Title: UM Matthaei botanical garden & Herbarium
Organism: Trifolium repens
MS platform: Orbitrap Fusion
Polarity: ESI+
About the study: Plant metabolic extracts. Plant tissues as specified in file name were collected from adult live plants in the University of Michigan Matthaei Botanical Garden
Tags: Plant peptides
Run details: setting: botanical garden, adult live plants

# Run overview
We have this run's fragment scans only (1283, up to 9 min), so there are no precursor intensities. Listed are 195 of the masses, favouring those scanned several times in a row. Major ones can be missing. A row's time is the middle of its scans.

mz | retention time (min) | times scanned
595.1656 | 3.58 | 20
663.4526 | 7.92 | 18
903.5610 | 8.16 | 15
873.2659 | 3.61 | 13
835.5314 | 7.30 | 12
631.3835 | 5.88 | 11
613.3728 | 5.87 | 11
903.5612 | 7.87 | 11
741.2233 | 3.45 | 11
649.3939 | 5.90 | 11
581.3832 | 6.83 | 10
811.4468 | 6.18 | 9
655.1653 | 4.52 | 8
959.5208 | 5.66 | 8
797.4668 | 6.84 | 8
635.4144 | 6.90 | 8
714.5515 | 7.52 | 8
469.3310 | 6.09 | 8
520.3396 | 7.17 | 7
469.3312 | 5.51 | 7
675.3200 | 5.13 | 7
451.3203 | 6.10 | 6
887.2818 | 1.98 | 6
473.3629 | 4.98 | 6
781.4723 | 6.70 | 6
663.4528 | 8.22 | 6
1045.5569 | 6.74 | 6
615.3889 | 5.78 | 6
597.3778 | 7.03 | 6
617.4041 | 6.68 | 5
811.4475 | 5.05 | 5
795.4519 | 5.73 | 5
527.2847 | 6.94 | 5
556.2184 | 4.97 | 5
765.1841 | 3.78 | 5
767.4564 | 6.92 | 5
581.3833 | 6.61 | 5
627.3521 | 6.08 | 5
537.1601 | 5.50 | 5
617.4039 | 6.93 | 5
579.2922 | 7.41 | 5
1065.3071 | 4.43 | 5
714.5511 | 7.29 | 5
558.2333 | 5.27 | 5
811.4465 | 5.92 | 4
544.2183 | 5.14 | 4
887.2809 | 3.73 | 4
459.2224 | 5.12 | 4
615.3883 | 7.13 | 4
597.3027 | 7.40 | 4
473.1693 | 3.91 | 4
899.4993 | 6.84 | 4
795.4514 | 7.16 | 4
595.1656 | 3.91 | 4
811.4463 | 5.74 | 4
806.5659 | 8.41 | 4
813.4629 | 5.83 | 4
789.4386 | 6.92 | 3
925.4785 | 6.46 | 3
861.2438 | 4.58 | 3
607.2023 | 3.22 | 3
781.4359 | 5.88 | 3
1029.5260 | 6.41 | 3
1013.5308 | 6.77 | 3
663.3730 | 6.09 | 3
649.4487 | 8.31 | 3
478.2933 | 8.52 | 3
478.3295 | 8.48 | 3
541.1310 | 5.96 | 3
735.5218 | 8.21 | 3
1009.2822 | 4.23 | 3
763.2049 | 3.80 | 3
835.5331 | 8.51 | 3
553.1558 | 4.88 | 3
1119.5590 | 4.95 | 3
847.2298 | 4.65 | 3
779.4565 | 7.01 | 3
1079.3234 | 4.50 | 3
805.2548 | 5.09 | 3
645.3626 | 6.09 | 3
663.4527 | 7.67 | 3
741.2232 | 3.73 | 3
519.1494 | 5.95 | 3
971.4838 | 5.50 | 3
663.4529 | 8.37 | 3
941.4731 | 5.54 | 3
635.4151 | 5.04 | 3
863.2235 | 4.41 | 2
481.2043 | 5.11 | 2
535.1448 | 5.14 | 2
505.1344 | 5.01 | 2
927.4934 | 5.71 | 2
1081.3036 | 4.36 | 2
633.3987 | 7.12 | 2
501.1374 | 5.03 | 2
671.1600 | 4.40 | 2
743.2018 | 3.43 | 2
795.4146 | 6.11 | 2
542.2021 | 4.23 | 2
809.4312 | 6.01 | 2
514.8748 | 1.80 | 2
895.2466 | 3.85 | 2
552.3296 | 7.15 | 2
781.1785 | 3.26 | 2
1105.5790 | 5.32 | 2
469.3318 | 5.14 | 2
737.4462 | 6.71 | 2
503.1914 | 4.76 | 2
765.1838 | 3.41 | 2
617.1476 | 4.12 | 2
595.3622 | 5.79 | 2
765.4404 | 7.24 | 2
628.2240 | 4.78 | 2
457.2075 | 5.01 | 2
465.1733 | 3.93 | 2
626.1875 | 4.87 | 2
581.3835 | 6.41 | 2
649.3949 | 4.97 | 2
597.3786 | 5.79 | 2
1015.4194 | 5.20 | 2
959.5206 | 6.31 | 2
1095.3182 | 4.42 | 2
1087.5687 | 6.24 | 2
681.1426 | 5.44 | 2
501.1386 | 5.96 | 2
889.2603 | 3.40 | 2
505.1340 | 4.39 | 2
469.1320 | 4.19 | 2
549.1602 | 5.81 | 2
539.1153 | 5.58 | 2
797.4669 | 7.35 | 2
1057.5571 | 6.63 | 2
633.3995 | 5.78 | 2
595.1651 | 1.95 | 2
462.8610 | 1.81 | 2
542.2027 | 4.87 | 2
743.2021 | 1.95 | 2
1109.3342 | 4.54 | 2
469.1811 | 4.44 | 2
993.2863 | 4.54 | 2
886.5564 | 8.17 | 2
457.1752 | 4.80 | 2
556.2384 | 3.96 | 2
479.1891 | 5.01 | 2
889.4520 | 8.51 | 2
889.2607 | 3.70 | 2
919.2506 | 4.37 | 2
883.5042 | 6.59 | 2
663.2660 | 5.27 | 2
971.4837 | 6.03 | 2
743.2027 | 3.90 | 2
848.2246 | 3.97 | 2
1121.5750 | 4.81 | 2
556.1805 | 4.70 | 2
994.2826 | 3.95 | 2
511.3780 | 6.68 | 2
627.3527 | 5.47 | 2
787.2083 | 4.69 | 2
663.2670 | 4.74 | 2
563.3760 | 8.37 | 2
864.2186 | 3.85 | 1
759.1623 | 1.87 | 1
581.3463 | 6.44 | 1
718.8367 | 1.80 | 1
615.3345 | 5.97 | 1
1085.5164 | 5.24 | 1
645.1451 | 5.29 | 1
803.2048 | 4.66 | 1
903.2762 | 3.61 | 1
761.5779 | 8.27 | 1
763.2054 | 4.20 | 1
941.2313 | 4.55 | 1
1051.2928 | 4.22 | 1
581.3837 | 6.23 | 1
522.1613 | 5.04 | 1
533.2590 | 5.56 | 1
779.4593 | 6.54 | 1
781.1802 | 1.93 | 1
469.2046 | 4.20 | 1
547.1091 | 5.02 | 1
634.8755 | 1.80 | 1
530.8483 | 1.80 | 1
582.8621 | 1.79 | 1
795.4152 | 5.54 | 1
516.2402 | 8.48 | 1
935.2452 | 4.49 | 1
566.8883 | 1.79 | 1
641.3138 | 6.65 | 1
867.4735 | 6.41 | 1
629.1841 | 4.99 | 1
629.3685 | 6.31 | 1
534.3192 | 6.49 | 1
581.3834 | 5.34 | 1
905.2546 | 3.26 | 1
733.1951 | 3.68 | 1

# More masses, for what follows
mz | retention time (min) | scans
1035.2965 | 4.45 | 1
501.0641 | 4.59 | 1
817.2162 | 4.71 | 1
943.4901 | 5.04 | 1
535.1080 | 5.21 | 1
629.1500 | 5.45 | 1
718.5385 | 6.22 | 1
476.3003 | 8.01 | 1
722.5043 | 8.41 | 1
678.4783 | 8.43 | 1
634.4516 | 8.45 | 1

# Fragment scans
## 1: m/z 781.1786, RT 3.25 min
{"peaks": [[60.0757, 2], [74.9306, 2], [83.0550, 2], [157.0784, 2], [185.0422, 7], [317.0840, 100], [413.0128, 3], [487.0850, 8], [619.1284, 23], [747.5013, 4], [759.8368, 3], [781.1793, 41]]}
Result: Tentatively O=c1c(OC2OC(CO)C(O)C(O)C2OC2OCC(O)C(O)C2O)c(-c2ccc(O)c(O)c2)oc2cc(OC3OC(CO)C(O)C(O)C3O)cc(O)c12 or a related isomer (C32H38O21, [M+Na]+). Class: Flavonoids.
Structure candidates for C32H38O21 [M+Na]+, most likely first: O=c1c(OC2OC(CO)C(O)C(O)C2OC2OCC(O)C(O)C2O)c(-c2ccc(O)c(O)c2)oc2cc(OC3OC(CO)C(O)C(O)C3O)cc(O)c12, p=9%; Peltatoside 7-O-beta-glucopyranoside, O=c1c(OC2OC(COC3OCC(O)C(O)C3O)C(O)C(O)C2O)c(-c2ccc(O)c(O)c2)oc2cc(OC3OC(CO)C(O)C(O)C3O)cc(O)c12, p=3%; other, p=88%
Peak assignments: 185.0422 C6H10NaO5+; 317.0840 C11H18NaO9+; 487.0850 C21H20NaO12+; 619.1284 C26H28NaO16+ (loss of C6H10O5); 781.1793 precursor

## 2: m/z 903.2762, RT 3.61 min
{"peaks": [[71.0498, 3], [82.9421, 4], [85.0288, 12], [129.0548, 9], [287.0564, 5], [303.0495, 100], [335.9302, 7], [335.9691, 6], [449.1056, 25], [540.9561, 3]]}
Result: [M+H]+ of C39H50O24: CC1OC(OCC2OC(Oc3c(-c4ccc(O)cc4)oc4cc(OC5OC(CO)C(O)C(O)C5OC5OC(C)C(O)C(O)C5O)cc(O)c4c3=O)C(O)C(O)C2O)C(O)C(O)C1O, or an isomer much like it. Class: Flavonoids.
Peak assignments: 85.0288 C4H5O2+; 129.0548 C6H9O3+; 287.0564 C15H11O6+; 303.0495 C15H11O7+

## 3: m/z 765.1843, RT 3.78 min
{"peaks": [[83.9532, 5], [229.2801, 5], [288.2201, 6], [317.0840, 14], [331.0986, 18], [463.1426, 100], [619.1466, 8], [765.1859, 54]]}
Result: [M+Na]+ of C32H38O20: quercetin 3-(2G-xylosylrutinoside), CC1OC(OCC2OC(Oc3c(-c4ccc(O)c(O)c4)oc4cc(O)cc(O)c4c3=O)C(OC3OCC(O)C(O)C3O)C(O)C2O)C(O)C(O)C1O, or an isomer much like it. Class: Flavonoids.
Structure candidates for C32H38O20 [M+Na]+, most likely first: quercetin 3-(2G-xylosylrutinoside), CC1OC(OCC2OC(Oc3c(-c4ccc(O)c(O)c4)oc4cc(O)cc(O)c4c3=O)C(OC3OCC(O)C(O)C3O)C(O)C2O)C(O)C(O)C1O, p=8%; CC1OC(OCC2OC(Oc3c(-c4ccc(O)c(O)c4)oc4cc(O)cc(O)c4c3=O)C(OC3OCC(O)(CO)C3O)C(O)C2O)C(O)C(O)C1O, p=7%; Helicianeoide B, CC1OC(Oc2c(-c3ccc(O)c(O)c3)oc3cc(O)cc(O)c3c2=O)C(OC2OC(COC3OCC(O)C(O)C3O)C(O)C(O)C2O)C(O)C1O, p=4%; CC1OC(OCC2OC(Oc3c(-c4ccc(O)c(O)c4)oc4cc(O)cc(O)c4c3=O)C(O)C(OC3OCC(O)C(O)C3O)C2O)C(O)C(O)C1O, p=3%; other, p=78%
Peak assignments: 317.0840 C11H18NaO9+; 331.0986 C21H15O4+; 463.1426 C17H28NaO13+; 619.1466 C23H32NaO18+ (loss of C9H6O2); 765.1859 precursor

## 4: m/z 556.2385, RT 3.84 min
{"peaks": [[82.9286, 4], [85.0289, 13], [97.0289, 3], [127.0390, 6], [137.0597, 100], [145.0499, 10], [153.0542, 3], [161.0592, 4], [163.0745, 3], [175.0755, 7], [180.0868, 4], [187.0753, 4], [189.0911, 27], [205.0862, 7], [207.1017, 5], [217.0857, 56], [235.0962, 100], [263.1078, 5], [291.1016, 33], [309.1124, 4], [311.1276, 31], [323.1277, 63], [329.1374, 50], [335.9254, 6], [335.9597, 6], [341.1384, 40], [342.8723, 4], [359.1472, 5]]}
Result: Tentatively COc1cc(C2OCC(C(O)c3ccc(OC4OC(CO)C(O)C(O)C4O)c(OC)c3)C2CO)ccc1O or a related isomer (C26H34O12, [M+NH4]+). Class: Lignan glycosides.
Peak assignments: 85.0289 C4H5O2+; 127.0390 C6H7O3+; 137.0597 C8H9O2+; 145.0499 C6H9O4+; 175.0755 C11H11O2+; 180.0868 C6H14NO5+; 187.0753 C12H11O2+; 189.0911 C12H13O2+; 205.0862 C12H13O3+; 207.1017 C12H15O3+; 217.0857 C13H13O3+; 235.0962 C13H15O4+; 263.1078 C18H15O2+; 291.1016 C19H15O3+; 329.1374 C19H21O5+

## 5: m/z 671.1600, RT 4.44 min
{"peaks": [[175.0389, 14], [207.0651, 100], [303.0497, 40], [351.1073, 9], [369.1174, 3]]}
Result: Tentatively COc1cc(C=CC(=O)OCC2OC(Oc3c(-c4ccc(O)c(O)c4)oc4cc(O)cc(O)c4c3=O)C(O)C(O)C2O)cc(OC)c1O or a related isomer (C32H30O16, [M+H]+).
Structure candidates for C32H30O16 [M+H]+, most likely first: COc1cc(C=CC(=O)OCC2OC(Oc3c(-c4ccc(O)c(O)c4)oc4cc(O)cc(O)c4c3=O)C(O)C(O)C2O)cc(OC)c1O, p=15%; COc1cc(C=CC(=O)OCC2OC(Oc3cc(O)c4c(=O)c(O)c(-c5ccc(O)c(O)c5)oc4c3)C(O)C(O)C2O)cc(OC)c1O (in silico), p=7%; COc1cc(C=CC(=O)OCC2OC(Oc3cc4oc(-c5ccc(O)c(O)c5)cc(=O)c4c(O)c3O)C(O)C(O)C2O)cc(OC)c1O (in silico), p=4%; other, p=74%
Peak assignments: 175.0389 C10H7O3+; 207.0651 C11H11O4+; 303.0497 C15H11O7+; 351.1073 C17H19O8+

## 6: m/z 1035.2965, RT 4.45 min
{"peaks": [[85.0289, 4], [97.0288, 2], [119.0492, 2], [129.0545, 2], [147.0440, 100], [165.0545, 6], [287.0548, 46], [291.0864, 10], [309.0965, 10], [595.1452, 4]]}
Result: Tentatively CC1OC(OCC2OC(Oc3c(-c4ccc(O)cc4)oc4cc(O)cc(O)c4c3=O)C(OC(=O)C=Cc3ccc(O)cc3)C(OC3OCC(O)C(O)C3O)C2O)C(O)C(OC2OC(CO)C(O)C(O)C2O)C1O or a related isomer (C47H54O26, [M+H]+). Class: Flavonoids.
Structure candidates for C47H54O26 [M+H]+, most likely first: CC1OC(OCC2OC(Oc3c(-c4ccc(O)cc4)oc4cc(O)cc(O)c4c3=O)C(OC(=O)C=Cc3ccc(O)cc3)C(OC3OCC(O)C(O)C3O)C2O)C(O)C(OC2OC(CO)C(O)C(O)C2O)C1O, p=40%; CC1OC(OCC2OC(Oc3c(-c4ccc(O)cc4)oc4cc(O)cc(O)c4c3=O)C(OC(=O)C=Cc3ccc(O)cc3)C(OC3OC(CO)C(O)C(O)C3O)C2O)C(O)C(OC2OCC(O)C(O)C2O)C1O (in silico), p=4%; other, p=56%
Peak assignments: 85.0289 C4H5O2+; 147.0440 C9H7O2+; 165.0545 C9H9O3+; 287.0548 C15H11O6+; 291.0864 C15H15O6+; 309.0965 C15H17O7+; 595.1452 C30H27O13+

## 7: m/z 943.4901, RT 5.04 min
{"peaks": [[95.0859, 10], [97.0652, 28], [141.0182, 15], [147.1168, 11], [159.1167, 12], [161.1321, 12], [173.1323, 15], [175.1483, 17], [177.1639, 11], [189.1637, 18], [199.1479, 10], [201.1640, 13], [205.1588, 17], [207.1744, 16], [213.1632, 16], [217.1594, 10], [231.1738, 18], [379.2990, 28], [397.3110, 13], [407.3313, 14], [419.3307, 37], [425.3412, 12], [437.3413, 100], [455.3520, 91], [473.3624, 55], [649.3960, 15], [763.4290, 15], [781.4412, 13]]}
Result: Tentatively CC1(C)CC2C3=CCC4C5(C)CCC(OC6OC(C(=O)O)C(O)C(O)C6OC6OCC(O)C(O)C6O)C(C)(CO)C5CCC4(C)C3(C)CCC2(C)C(=O)C1OC1OC(CO)C(O)C(O)C1O or a related isomer (C47H74O19, [M+H]+).
Peak assignments: 95.0859 C7H11+; 97.0652 C6H9O+; 141.0182 C6H5O4+; 147.1168 C11H15+; 159.1167 C12H15+; 161.1321 C12H17+; 173.1323 C13H17+; 175.1483 C13H19+; 177.1639 C13H21+; 189.1637 C14H21+; 199.1479 C15H19+; 201.1640 C15H21+; 205.1588 C14H21O+; 207.1744 C14H23O+; 213.1632 C16H21+; 217.1594 C15H21O+; 231.1738 C16H23O+; 379.2990 C27H39O+; 397.3110 C27H41O2+; 407.3313 C29H43O+; 419.3307 C30H43O+; 425.3412 C29H45O2+; 437.3413 C30H45O2+; 455.3520 C30H47O3+; 473.3624 C30H49O4+; 649.3960 C36H57O10+; 763.4290 C41H63O13+ (loss of C6H12O6)

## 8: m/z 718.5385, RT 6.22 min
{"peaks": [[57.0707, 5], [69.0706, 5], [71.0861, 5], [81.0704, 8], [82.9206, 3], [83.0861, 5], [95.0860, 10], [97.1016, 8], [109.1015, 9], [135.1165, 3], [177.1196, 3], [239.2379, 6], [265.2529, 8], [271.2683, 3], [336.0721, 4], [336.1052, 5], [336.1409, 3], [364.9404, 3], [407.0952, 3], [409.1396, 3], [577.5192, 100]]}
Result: phosphatidylethanolamine; PE 34:1; C39H76NO8P; [M+H]+.
Peak assignments: 57.0707 C4H9+; 69.0706 C5H9+; 71.0861 C5H11+; 81.0704 C6H9+; 83.0861 C6H11+; 95.0860 C7H11+; 97.1016 C7H13+; 109.1015 C8H13+; 239.2379 C16H31O+; 265.2529 C18H33O+; 577.5192 C37H69O4+ (loss of C2H8NO4P)

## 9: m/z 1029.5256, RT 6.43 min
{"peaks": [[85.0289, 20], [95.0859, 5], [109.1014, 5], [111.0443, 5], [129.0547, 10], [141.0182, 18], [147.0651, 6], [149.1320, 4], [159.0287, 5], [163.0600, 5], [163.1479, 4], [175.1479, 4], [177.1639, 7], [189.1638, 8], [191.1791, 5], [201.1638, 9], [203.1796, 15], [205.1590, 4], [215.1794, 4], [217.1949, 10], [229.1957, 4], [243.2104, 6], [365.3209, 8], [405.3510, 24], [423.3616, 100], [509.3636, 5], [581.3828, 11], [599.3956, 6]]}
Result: [M+H]+ of C51H80O21; probably Pisumsaponin I, CC1OC(OC2C(OC3C(OC4CCC5(C)C(CCC6(C)C5CC=C5C7CC(C)(C)CC(OC(=O)CC(=O)O)C7(C)CCC56C)C4(C)CO)OC(C(=O)O)C(O)C3O)OC(CO)C(O)C2O)C(O)C(O)C1O or a near isomer. Class: Prenol lipids.
Structure candidates for C51H80O21 [M+H]+, most likely first: Pisumsaponin I, CC1OC(OC2C(OC3C(OC4CCC5(C)C(CCC6(C)C5CC=C5C7CC(C)(C)CC(OC(=O)CC(=O)O)C7(C)CCC56C)C4(C)CO)OC(C(=O)O)C(O)C3O)OC(CO)C(O)C2O)C(O)C(O)C1O, p=8%; 3-(4'O-Malonyl)Rha(1-2)Gal(1-2)GluA-Soyasaponenol B( NMR), CC1OC(OC2C(OC3C(OC4CCC5(C)C(CCC6(C)C5CC=C5C7CC(C)(C)CC(O)C7(C)CCC56C)C4(C)CO)OC(C(=O)O)C(O)C3O)OC(CO)C(O)C2O)C(O)C(O)C1OC(=O)CC(=O)O, p=6%; other, p=86%
Peak assignments: 85.0289 C4H5O2+; 95.0859 C7H11+; 109.1014 C8H13+; 111.0443 C6H7O2+; 129.0547 C6H9O3+; 141.0182 C6H5O4+; 147.0651 C6H11O4+; 149.1320 C11H17+; 159.0287 C6H7O5+; 163.0600 C6H11O5+; 163.1479 C12H19+; 177.1639 C13H21+; 189.1638 C14H21+; 191.1791 C14H23+; 201.1638 C15H21+; 203.1796 C15H23+; 205.1590 C14H21O+; 215.1794 C16H23+; 217.1949 C16H25+; 229.1957 C17H25+; 243.2104 C18H27+; 365.3209 C27H41+; 405.3510 C30H45+; 423.3616 C30H47O+; 509.3636 C33H49O4+; 581.3828 C36H53O6+; 599.3956 C36H55O7+

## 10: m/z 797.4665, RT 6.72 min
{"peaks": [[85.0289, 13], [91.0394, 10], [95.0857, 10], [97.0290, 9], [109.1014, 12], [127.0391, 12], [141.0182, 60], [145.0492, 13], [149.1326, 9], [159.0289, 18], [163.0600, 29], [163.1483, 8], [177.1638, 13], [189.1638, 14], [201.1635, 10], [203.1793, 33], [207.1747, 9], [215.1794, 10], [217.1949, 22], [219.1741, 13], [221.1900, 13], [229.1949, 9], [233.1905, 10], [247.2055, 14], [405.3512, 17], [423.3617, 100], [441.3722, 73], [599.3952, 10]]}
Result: Tentatively Soyasaponin III, CC1(C)CC(O)C2(C)CCC3(C)C(=CCC4C5(C)CCC(OC6OC(C(=O)O)C(O)C(O)C6OC6OC(CO)C(O)C(O)C6O)C(C)(CO)C5CCC43C)C2C1 or a related isomer (C42H68O14, [M+H]+). Class: Prenol lipids.
Peak assignments: 85.0289 C4H5O2+; 91.0394 C3H7O3+; 95.0857 C7H11+; 97.0290 C5H5O2+; 109.1014 C8H13+; 127.0391 C6H7O3+; 141.0182 C6H5O4+; 145.0492 C6H9O4+; 149.1326 C11H17+; 159.0289 C6H7O5+; 163.0600 C6H11O5+; 163.1483 C12H19+; 177.1638 C13H21+; 189.1638 C14H21+; 201.1635 C15H21+; 203.1793 C15H23+; 207.1747 C14H23O+; 215.1794 C16H23+; 217.1949 C16H25+; 219.1741 C15H23O+; 221.1900 C15H25O+; 229.1949 C17H25+; 233.1905 C16H25O+; 247.2055 C17H27O+; 405.3512 C30H45+; 423.3617 C30H47O+; 441.3722 C30H49O2+; 599.3952 C36H55O7+ (loss of C6H14O7)

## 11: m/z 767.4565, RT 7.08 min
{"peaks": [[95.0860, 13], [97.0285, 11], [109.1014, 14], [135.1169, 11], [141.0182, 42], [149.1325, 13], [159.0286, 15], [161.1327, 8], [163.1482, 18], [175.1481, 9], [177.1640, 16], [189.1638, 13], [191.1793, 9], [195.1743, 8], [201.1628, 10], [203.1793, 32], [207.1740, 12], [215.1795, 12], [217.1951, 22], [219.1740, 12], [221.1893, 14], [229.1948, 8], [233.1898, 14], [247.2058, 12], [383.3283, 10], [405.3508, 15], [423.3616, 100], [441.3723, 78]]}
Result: [M+H]+ of C41H66O13; probably Soyasaponin IV, CC1(C)CC(O)C2(C)CCC3(C)C(=CCC4C5(C)CCC(OC6OC(C(=O)O)C(O)C(O)C6OC6OCC(O)C(O)C6O)C(C)(CO)C5CCC43C)C2C1 or a near isomer. Class: Prenol lipids.
Structure candidates for C41H66O13 [M+H]+, most likely first: Soyasaponin IV, CC1(C)CC(O)C2(C)CCC3(C)C(=CCC4C5(C)CCC(OC6OC(C(=O)O)C(O)C(O)C6OC6OCC(O)C(O)C6O)C(C)(CO)C5CCC43C)C2C1, p=14%; other, p=86%
Peak assignments: 95.0860 C7H11+; 97.0285 C5H5O2+; 109.1014 C8H13+; 135.1169 C10H15+; 141.0182 C6H5O4+; 149.1325 C11H17+; 159.0286 C6H7O5+; 161.1327 C12H17+; 163.1482 C12H19+; 175.1481 C13H19+; 177.1640 C13H21+; 189.1638 C14H21+; 191.1793 C14H23+; 195.1743 C13H23O+; 203.1793 C15H23+; 207.1740 C14H23O+; 215.1795 C16H23+; 217.1951 C16H25+; 219.1740 C15H23O+; 221.1893 C15H25O+; 229.1948 C17H25+; 233.1898 C16H25O+; 247.2058 C17H27O+; 405.3508 C30H45+; 423.3616 C30H47O+; 441.3723 C30H49O2+

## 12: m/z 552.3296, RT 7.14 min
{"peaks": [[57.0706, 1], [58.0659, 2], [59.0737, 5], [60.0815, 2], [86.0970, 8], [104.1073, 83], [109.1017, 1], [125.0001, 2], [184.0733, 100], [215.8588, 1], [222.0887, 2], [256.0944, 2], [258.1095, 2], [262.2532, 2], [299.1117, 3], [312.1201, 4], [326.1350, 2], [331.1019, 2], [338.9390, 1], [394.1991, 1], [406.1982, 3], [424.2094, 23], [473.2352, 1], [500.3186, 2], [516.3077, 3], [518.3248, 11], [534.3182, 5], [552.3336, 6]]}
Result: A weak lead: LPC 18:2;O2, C26H50NO9P, [M+H]+.
Peak assignments: 86.0970 C5H12N+; 104.1073 C5H14NO+; 184.0733 C5H15NO4P+; 424.2094 C18H35NO8P+ (loss of C8H16O); 534.3182 C26H49NO8P+ (loss of H2O); 552.3336 precursor

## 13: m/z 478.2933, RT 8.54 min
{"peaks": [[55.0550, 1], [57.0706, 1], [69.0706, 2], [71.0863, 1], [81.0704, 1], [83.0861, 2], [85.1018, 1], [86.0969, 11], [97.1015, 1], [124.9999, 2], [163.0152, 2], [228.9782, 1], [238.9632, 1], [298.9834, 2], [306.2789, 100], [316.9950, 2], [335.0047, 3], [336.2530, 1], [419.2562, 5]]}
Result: Tentatively GP-NAE 18:2, CCCCCC=CCC=CCCCCCCCC(=O)NCCOP(=O)(O)OCC(O)CO or a related isomer (C23H44NO7P, [M+H]+). Class: Glycerophospholipids.
Peak assignments: 86.0969 C5H12N+; 306.2789 C20H36NO+ (loss of C3H9O6P); 419.2562 C21H40O6P+ (loss of C2H5NO)

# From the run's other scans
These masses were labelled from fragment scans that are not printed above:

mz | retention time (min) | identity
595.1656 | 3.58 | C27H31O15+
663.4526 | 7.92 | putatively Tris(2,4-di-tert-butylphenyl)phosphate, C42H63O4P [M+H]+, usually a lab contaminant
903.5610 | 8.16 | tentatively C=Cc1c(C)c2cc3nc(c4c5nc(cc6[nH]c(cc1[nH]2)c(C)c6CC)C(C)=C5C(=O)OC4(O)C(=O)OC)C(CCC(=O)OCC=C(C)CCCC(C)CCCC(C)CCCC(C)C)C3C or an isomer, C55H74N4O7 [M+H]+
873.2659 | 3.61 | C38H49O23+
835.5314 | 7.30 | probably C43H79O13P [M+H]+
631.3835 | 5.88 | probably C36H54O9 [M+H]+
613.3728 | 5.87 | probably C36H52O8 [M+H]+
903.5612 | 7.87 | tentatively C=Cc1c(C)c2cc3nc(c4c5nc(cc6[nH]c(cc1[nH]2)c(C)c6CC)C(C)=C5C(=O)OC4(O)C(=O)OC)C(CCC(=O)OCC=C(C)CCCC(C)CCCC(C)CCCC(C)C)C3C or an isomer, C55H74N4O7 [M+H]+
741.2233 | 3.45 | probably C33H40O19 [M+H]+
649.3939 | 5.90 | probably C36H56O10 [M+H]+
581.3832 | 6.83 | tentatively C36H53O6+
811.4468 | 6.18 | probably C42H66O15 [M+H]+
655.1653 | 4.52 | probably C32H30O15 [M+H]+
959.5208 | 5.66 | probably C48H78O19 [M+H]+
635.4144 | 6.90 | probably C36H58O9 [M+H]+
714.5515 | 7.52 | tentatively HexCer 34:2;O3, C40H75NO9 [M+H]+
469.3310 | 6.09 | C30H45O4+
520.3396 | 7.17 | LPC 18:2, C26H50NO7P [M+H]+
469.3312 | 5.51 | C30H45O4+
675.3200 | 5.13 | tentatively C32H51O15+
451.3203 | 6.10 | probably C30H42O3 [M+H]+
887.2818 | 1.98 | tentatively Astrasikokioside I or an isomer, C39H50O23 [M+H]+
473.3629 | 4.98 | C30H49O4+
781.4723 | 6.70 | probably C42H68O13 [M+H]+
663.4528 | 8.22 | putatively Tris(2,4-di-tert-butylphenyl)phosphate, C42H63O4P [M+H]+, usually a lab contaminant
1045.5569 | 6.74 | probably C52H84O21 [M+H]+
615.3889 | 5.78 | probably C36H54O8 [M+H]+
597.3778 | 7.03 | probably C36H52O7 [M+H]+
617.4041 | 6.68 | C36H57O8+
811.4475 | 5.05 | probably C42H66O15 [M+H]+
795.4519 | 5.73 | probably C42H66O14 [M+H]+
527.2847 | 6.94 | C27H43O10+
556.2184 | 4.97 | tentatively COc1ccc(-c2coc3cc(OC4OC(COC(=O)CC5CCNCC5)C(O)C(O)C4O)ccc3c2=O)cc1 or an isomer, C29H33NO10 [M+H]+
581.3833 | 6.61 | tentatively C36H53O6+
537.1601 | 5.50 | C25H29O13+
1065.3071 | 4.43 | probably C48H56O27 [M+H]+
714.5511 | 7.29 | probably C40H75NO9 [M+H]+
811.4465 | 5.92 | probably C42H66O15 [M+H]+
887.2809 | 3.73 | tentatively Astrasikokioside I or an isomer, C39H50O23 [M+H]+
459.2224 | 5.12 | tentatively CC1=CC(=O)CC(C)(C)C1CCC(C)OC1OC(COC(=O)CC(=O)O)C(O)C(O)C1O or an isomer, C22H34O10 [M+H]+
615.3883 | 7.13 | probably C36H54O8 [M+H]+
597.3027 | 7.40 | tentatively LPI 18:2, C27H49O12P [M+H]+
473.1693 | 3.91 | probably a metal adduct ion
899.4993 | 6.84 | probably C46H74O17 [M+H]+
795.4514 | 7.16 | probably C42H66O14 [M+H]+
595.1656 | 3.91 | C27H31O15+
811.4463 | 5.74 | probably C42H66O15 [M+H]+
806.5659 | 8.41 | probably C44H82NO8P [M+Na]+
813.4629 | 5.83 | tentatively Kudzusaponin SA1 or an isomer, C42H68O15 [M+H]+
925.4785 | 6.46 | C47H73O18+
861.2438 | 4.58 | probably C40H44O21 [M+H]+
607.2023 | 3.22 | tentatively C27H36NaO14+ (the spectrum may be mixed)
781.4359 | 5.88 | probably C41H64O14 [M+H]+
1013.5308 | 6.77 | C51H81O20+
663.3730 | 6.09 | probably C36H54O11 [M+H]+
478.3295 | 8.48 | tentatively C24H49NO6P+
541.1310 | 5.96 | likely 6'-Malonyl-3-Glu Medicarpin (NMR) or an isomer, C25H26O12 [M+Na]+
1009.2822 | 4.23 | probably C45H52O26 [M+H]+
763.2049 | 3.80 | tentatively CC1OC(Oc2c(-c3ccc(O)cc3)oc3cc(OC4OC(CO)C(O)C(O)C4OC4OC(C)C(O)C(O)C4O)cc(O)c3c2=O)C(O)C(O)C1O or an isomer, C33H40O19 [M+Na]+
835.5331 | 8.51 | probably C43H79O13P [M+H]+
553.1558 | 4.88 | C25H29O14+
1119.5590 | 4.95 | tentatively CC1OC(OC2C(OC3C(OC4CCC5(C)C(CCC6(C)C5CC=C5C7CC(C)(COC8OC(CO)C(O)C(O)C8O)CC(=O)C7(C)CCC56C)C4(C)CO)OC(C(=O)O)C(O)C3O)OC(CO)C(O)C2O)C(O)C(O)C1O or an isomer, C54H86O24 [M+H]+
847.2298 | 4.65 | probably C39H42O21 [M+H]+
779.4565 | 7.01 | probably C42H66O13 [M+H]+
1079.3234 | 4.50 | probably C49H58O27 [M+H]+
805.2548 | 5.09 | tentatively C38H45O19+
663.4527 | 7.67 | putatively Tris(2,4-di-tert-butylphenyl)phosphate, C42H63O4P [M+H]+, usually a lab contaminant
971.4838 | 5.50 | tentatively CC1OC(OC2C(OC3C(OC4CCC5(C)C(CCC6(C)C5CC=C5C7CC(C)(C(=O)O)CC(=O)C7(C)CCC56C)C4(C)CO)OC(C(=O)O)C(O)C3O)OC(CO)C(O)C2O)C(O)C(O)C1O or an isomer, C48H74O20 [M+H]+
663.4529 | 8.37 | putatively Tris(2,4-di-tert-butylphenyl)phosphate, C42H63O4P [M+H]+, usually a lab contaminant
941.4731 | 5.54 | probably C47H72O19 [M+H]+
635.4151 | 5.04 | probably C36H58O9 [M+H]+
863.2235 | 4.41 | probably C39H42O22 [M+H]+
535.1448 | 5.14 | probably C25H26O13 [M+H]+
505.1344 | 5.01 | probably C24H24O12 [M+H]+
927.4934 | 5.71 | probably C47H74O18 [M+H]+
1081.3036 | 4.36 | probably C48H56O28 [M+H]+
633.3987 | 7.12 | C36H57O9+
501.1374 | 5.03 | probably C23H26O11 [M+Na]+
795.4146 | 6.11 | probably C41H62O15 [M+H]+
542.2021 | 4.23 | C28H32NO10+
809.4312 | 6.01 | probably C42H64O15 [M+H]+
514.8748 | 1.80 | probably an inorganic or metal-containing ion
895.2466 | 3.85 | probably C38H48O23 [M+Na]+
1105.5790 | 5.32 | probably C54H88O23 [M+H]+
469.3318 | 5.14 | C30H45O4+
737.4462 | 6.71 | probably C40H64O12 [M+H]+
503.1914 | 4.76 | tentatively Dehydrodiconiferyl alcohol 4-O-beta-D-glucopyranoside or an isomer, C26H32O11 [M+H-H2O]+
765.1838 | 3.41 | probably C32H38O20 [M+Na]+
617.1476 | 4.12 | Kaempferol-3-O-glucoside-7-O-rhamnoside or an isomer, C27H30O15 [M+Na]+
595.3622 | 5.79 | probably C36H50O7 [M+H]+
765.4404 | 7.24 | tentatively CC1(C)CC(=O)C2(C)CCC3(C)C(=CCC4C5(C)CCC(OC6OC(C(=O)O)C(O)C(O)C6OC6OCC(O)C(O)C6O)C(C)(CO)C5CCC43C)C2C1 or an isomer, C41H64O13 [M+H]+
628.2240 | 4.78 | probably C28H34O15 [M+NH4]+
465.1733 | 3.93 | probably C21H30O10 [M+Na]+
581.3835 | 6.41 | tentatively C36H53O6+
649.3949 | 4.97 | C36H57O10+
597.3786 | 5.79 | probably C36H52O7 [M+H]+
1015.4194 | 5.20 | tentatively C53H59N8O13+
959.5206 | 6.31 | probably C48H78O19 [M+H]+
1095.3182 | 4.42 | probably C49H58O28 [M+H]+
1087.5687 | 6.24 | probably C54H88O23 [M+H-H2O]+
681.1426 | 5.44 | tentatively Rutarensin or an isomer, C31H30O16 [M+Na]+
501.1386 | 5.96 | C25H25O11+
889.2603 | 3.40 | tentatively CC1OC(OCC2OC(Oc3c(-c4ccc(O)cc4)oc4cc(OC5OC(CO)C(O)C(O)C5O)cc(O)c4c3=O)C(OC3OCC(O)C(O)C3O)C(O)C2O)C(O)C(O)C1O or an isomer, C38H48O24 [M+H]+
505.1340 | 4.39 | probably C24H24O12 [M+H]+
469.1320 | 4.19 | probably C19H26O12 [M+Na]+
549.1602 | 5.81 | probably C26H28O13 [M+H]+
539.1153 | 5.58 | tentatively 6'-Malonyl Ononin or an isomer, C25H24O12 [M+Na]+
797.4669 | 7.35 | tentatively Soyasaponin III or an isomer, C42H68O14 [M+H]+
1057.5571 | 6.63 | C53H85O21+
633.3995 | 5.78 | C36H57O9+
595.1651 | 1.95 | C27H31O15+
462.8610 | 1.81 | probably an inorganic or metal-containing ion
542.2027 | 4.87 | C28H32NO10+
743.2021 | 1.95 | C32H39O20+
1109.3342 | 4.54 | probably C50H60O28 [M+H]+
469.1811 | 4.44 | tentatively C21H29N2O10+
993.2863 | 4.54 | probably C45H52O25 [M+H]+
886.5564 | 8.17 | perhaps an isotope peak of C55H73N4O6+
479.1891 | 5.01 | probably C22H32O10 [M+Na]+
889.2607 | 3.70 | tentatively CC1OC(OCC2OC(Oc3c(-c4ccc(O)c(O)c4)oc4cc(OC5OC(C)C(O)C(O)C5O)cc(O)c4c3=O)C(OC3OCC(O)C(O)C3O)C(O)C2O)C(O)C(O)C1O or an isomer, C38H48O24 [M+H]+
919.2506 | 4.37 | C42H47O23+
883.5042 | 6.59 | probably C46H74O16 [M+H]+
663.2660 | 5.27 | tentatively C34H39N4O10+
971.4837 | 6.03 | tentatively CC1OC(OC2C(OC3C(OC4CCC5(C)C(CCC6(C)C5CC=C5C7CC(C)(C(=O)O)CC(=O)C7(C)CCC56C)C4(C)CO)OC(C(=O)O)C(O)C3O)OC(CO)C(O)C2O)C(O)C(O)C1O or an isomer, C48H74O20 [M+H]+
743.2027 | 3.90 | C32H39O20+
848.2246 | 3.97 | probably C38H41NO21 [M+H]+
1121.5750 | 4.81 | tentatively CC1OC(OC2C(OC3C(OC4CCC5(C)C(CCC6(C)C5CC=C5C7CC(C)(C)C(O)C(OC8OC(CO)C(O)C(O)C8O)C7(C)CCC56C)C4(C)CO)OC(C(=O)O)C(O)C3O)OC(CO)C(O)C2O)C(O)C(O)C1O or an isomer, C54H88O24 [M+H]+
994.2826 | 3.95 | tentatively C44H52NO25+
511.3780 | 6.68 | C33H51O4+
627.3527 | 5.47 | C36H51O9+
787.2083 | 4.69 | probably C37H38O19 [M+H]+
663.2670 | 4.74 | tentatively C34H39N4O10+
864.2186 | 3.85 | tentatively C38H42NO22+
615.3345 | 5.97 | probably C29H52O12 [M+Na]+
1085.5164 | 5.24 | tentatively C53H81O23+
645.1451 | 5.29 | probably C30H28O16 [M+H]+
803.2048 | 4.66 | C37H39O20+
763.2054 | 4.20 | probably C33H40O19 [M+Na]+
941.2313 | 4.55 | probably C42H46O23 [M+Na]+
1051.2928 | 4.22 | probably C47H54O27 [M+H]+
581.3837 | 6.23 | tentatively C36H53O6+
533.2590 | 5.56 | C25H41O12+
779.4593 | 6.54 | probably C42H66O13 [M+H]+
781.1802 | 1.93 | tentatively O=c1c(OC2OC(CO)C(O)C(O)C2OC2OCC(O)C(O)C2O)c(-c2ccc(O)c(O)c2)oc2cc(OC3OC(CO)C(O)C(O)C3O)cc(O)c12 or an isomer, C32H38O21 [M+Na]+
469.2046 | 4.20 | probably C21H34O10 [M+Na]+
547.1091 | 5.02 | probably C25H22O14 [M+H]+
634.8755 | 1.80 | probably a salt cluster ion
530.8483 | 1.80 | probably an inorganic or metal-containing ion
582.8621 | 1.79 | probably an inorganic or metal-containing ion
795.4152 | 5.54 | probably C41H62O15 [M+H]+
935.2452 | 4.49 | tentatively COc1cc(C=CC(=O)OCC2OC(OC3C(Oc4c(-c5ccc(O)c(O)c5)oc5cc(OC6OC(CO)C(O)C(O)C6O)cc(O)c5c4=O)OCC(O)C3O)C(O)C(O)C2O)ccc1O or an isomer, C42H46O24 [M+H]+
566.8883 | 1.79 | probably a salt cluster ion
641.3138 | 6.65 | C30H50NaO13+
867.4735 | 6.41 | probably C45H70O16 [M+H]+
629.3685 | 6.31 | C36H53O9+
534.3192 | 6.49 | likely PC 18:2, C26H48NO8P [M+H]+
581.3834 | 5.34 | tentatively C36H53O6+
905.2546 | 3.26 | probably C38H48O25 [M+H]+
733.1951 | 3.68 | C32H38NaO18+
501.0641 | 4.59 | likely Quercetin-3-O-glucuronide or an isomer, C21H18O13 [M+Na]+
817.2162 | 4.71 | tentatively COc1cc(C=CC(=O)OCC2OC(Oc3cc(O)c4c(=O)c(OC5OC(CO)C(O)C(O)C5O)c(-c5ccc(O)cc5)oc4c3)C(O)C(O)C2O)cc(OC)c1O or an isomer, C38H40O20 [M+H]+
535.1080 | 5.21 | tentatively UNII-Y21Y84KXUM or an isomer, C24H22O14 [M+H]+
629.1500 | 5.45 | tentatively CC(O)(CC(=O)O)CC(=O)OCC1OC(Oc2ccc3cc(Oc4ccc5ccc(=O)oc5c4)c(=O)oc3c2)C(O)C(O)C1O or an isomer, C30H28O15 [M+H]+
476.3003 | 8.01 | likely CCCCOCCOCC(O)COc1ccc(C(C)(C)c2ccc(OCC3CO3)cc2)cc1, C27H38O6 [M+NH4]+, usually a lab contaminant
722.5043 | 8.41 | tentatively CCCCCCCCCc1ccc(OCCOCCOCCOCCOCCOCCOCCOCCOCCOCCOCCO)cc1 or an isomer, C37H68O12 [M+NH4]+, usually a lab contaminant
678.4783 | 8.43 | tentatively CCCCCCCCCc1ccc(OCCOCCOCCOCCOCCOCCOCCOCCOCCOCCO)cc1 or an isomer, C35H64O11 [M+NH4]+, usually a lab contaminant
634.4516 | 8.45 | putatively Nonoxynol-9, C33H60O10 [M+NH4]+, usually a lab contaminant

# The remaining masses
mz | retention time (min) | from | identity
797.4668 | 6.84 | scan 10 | tentatively Soyasaponin III or an isomer, C42H68O14 [M+H]+
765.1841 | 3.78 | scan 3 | quercetin 3-(2G-xylosylrutinoside) or an isomer, C32H38O20 [M+Na]+
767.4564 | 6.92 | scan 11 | likely Soyasaponin IV or an isomer, C41H66O13 [M+H]+
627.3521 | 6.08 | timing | probably [M+H-2H2O]+ of the molecule that gives 663.3730 (C36H54O11)
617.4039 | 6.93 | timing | probably [M+H-H2O]+ of the molecule that gives 635.4144 (C36H58O9)
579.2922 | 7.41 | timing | probably [M+H-H2O]+ of the molecule that gives 597.3027 (tentatively LPI 18:2)
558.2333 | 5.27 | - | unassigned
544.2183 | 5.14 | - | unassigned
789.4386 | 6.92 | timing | probably [M+Na]+ of the molecule that gives 767.4564 (likely Soyasaponin IV or an isomer)
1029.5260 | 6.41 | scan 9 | likely Pisumsaponin I or an isomer, C51H80O21 [M+H]+
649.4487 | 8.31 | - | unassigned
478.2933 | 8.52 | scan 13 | tentatively GP-NAE 18:2 or an isomer, C23H44NO7P [M+H]+
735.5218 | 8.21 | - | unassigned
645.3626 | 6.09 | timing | probably [M+H-H2O]+ of the molecule that gives 663.3730 (C36H54O11)
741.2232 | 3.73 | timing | probably [M+H]+ of the molecule that gives 763.2049 (C33H40O19)
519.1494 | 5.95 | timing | probably [M+H]+ of the molecule that gives 541.1310 (likely 6'-Malonyl-3-Glu Medicarpin (NMR) or an isomer)
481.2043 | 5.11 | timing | probably [M+Na]+ of the molecule that gives 459.2224 (C22H34O10)
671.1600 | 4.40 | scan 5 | tentatively COc1cc(C=CC(=O)OCC2OC(Oc3c(-c4ccc(O)c(O)c4)oc4cc(O)cc(O)c4c3=O)C(O)C(O)C2O)cc(OC)c1O or an isomer, C32H30O16 [M+H]+
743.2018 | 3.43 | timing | probably [M+H]+ of the molecule that gives 765.1838 (C32H38O20)
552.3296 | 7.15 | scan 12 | tentatively LPC 18:2;O2, C26H50NO9P [M+H]+
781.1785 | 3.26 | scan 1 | tentatively O=c1c(OC2OC(CO)C(O)C(O)C2OC2OCC(O)C(O)C2O)c(-c2ccc(O)c(O)c2)oc2cc(OC3OC(CO)C(O)C(O)C3O)cc(O)c12 or an isomer, C32H38O21 [M+Na]+
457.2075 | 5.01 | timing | probably [M+H]+ of the molecule that gives 479.1891 (C22H32O10)
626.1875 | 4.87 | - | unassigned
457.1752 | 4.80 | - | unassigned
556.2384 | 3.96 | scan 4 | tentatively COc1cc(C2OCC(C(O)c3ccc(OC4OC(CO)C(O)C(O)C4O)c(OC)c3)C2CO)ccc1O or an isomer, C26H34O12 [M+NH4]+
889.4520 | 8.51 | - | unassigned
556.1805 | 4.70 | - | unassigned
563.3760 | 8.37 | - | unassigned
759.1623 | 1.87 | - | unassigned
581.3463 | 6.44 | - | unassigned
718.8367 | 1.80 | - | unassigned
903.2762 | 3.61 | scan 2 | CC1OC(OCC2OC(Oc3c(-c4ccc(O)cc4)oc4cc(OC5OC(CO)C(O)C(O)C5OC5OC(C)C(O)C(O)C5O)cc(O)c4c3=O)C(O)C(O)C2O)C(O)C(O)C1O or an isomer, C39H50O24 [M+H]+
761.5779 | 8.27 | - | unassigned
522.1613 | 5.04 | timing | probably [M+NH4]+ of the molecule that gives 505.1344 (C24H24O12)
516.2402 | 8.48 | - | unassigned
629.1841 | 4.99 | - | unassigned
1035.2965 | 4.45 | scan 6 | tentatively CC1OC(OCC2OC(Oc3c(-c4ccc(O)cc4)oc4cc(O)cc(O)c4c3=O)C(OC(=O)C=Cc3ccc(O)cc3)C(OC3OCC(O)C(O)C3O)C2O)C(O)C(OC2OC(CO)C(O)C(O)C2O)C1O or an isomer, C47H54O26 [M+H]+
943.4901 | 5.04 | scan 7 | tentatively CC1(C)CC2C3=CCC4C5(C)CCC(OC6OC(C(=O)O)C(O)C(O)C6OC6OCC(O)C(O)C6O)C(C)(CO)C5CCC4(C)C3(C)CCC2(C)C(=O)C1OC1OC(CO)C(O)C(O)C1O or an isomer, C47H74O19 [M+H]+
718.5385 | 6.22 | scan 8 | PE 34:1, C39H76NO8P [M+H]+

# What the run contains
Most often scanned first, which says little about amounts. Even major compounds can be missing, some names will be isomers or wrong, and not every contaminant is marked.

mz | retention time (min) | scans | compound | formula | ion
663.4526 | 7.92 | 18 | putatively Tris(2,4-di-tert-butylphenyl)phosphate, usually a lab contaminant | C42H63O4P | [M+H]+
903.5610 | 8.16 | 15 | tentatively C=Cc1c(C)c2cc3nc(c4c5nc(cc6[nH]c(cc1[nH]2)c(C)c6CC)C(C)=C5C(=O)OC4(O)C(=O)OC)C(CCC(=O)OCC=C(C)CCCC(C)CCCC(C)CCCC(C)C)C3C or an isomer | C55H74N4O7 | [M+H]+
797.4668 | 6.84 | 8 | tentatively Soyasaponin III or an isomer | C42H68O14 | [M+H]+
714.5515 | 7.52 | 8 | tentatively HexCer 34:2;O3 | C40H75NO9 | [M+H]+
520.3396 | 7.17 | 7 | LPC 18:2 | C26H50NO7P | [M+H]+
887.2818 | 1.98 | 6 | tentatively Astrasikokioside I or an isomer | C39H50O23 | [M+H]+
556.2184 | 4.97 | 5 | tentatively COc1ccc(-c2coc3cc(OC4OC(COC(=O)CC5CCNCC5)C(O)C(O)C4O)ccc3c2=O)cc1 or an isomer | C29H33NO10 | [M+H]+
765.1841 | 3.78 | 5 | quercetin 3-(2G-xylosylrutinoside) or an isomer | C32H38O20 | [M+Na]+
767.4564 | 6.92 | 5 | likely Soyasaponin IV or an isomer | C41H66O13 | [M+H]+
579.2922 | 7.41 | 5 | tentatively LPI 18:2 | C27H49O12P | probably [M+H-H2O]+
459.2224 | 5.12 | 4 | tentatively CC1=CC(=O)CC(C)(C)C1CCC(C)OC1OC(COC(=O)CC(=O)O)C(O)C(O)C1O or an isomer | C22H34O10 | [M+H]+
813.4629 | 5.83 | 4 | tentatively Kudzusaponin SA1 or an isomer | C42H68O15 | [M+H]+
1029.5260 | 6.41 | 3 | likely Pisumsaponin I or an isomer | C51H80O21 | [M+H]+
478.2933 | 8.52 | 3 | tentatively GP-NAE 18:2 or an isomer | C23H44NO7P | [M+H]+
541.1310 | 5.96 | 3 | likely 6'-Malonyl-3-Glu Medicarpin (NMR) or an isomer | C25H26O12 | [M+Na]+
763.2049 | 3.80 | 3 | tentatively CC1OC(Oc2c(-c3ccc(O)cc3)oc3cc(OC4OC(CO)C(O)C(O)C4OC4OC(C)C(O)C(O)C4O)cc(O)c3c2=O)C(O)C(O)C1O or an isomer | C33H40O19 | [M+Na]+
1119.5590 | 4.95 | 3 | tentatively CC1OC(OC2C(OC3C(OC4CCC5(C)C(CCC6(C)C5CC=C5C7CC(C)(COC8OC(CO)C(O)C(O)C8O)CC(=O)C7(C)CCC56C)C4(C)CO)OC(C(=O)O)C(O)C3O)OC(CO)C(O)C2O)C(O)C(O)C1O or an isomer | C54H86O24 | [M+H]+
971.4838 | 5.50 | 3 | tentatively CC1OC(OC2C(OC3C(OC4CCC5(C)C(CCC6(C)C5CC=C5C7CC(C)(C(=O)O)CC(=O)C7(C)CCC56C)C4(C)CO)OC(C(=O)O)C(O)C3O)OC(CO)C(O)C2O)C(O)C(O)C1O or an isomer | C48H74O20 | [M+H]+
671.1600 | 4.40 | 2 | tentatively COc1cc(C=CC(=O)OCC2OC(Oc3c(-c4ccc(O)c(O)c4)oc4cc(O)cc(O)c4c3=O)C(O)C(O)C2O)cc(OC)c1O or an isomer | C32H30O16 | [M+H]+
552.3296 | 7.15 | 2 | tentatively LPC 18:2;O2 | C26H50NO9P | [M+H]+
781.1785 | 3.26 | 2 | tentatively O=c1c(OC2OC(CO)C(O)C(O)C2OC2OCC(O)C(O)C2O)c(-c2ccc(O)c(O)c2)oc2cc(OC3OC(CO)C(O)C(O)C3O)cc(O)c12 or an isomer | C32H38O21 | [M+Na]+
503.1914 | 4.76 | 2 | tentatively Dehydrodiconiferyl alcohol 4-O-beta-D-glucopyranoside or an isomer | C26H32O11 | [M+H-H2O]+
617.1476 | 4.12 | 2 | Kaempferol-3-O-glucoside-7-O-rhamnoside or an isomer | C27H30O15 | [M+Na]+
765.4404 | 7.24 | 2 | tentatively CC1(C)CC(=O)C2(C)CCC3(C)C(=CCC4C5(C)CCC(OC6OC(C(=O)O)C(O)C(O)C6OC6OCC(O)C(O)C6O)C(C)(CO)C5CCC43C)C2C1 or an isomer | C41H64O13 | [M+H]+
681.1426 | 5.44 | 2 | tentatively Rutarensin or an isomer | C31H30O16 | [M+Na]+
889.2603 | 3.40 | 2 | tentatively CC1OC(OCC2OC(Oc3c(-c4ccc(O)cc4)oc4cc(OC5OC(CO)C(O)C(O)C5O)cc(O)c4c3=O)C(OC3OCC(O)C(O)C3O)C(O)C2O)C(O)C(O)C1O or an isomer | C38H48O24 | [M+H]+
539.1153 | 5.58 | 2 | tentatively 6'-Malonyl Ononin or an isomer | C25H24O12 | [M+Na]+
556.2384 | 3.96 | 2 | tentatively COc1cc(C2OCC(C(O)c3ccc(OC4OC(CO)C(O)C(O)C4O)c(OC)c3)C2CO)ccc1O or an isomer | C26H34O12 | [M+NH4]+
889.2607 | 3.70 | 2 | tentatively CC1OC(OCC2OC(Oc3c(-c4ccc(O)c(O)c4)oc4cc(OC5OC(C)C(O)C(O)C5O)cc(O)c4c3=O)C(OC3OCC(O)C(O)C3O)C(O)C2O)C(O)C(O)C1O or an isomer | C38H48O24 | [M+H]+
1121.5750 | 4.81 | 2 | tentatively CC1OC(OC2C(OC3C(OC4CCC5(C)C(CCC6(C)C5CC=C5C7CC(C)(C)C(O)C(OC8OC(CO)C(O)C(O)C8O)C7(C)CCC56C)C4(C)CO)OC(C(=O)O)C(O)C3O)OC(CO)C(O)C2O)C(O)C(O)C1O or an isomer | C54H88O24 | [M+H]+
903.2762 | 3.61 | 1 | CC1OC(OCC2OC(Oc3c(-c4ccc(O)cc4)oc4cc(OC5OC(CO)C(O)C(O)C5OC5OC(C)C(O)C(O)C5O)cc(O)c4c3=O)C(O)C(O)C2O)C(O)C(O)C1O or an isomer | C39H50O24 | [M+H]+
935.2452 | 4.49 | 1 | tentatively COc1cc(C=CC(=O)OCC2OC(OC3C(Oc4c(-c5ccc(O)c(O)c5)oc5cc(OC6OC(CO)C(O)C(O)C6O)cc(O)c5c4=O)OCC(O)C3O)C(O)C(O)C2O)ccc1O or an isomer | C42H46O24 | [M+H]+
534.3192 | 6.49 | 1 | likely PC 18:2 | C26H48NO8P | [M+H]+
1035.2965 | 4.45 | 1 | tentatively CC1OC(OCC2OC(Oc3c(-c4ccc(O)cc4)oc4cc(O)cc(O)c4c3=O)C(OC(=O)C=Cc3ccc(O)cc3)C(OC3OCC(O)C(O)C3O)C2O)C(O)C(OC2OC(CO)C(O)C(O)C2O)C1O or an isomer | C47H54O26 | [M+H]+
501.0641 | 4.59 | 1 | likely Quercetin-3-O-glucuronide or an isomer | C21H18O13 | [M+Na]+
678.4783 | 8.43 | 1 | tentatively CCCCCCCCCc1ccc(OCCOCCOCCOCCOCCOCCOCCOCCOCCOCCO)cc1 or an isomer, usually a lab contaminant | C35H64O11 | [M+NH4]+
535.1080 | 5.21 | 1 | tentatively UNII-Y21Y84KXUM or an isomer | C24H22O14 | [M+H]+
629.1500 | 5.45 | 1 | tentatively CC(O)(CC(=O)O)CC(=O)OCC1OC(Oc2ccc3cc(Oc4ccc5ccc(=O)oc5c4)c(=O)oc3c2)C(O)C(O)C1O or an isomer | C30H28O15 | [M+H]+
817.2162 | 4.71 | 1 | tentatively COc1cc(C=CC(=O)OCC2OC(Oc3cc(O)c4c(=O)c(OC5OC(CO)C(O)C(O)C5O)c(-c5ccc(O)cc5)oc4c3)C(O)C(O)C2O)cc(OC)c1O or an isomer | C38H40O20 | [M+H]+
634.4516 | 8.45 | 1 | putatively Nonoxynol-9, usually a lab contaminant | C33H60O10 | [M+NH4]+
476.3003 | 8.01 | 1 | likely CCCCOCCOCC(O)COc1ccc(C(C)(C)c2ccc(OCC3CO3)cc2)cc1, usually a lab contaminant | C27H38O6 | [M+NH4]+
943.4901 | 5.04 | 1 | tentatively CC1(C)CC2C3=CCC4C5(C)CCC(OC6OC(C(=O)O)C(O)C(O)C6OC6OCC(O)C(O)C6O)C(C)(CO)C5CCC4(C)C3(C)CCC2(C)C(=O)C1OC1OC(CO)C(O)C(O)C1O or an isomer | C47H74O19 | [M+H]+
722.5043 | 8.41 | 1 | tentatively CCCCCCCCCc1ccc(OCCOCCOCCOCCOCCOCCOCCOCCOCCOCCOCCO)cc1 or an isomer, usually a lab contaminant | C37H68O12 | [M+NH4]+
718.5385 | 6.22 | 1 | PE 34:1 | C39H76NO8P | [M+H]+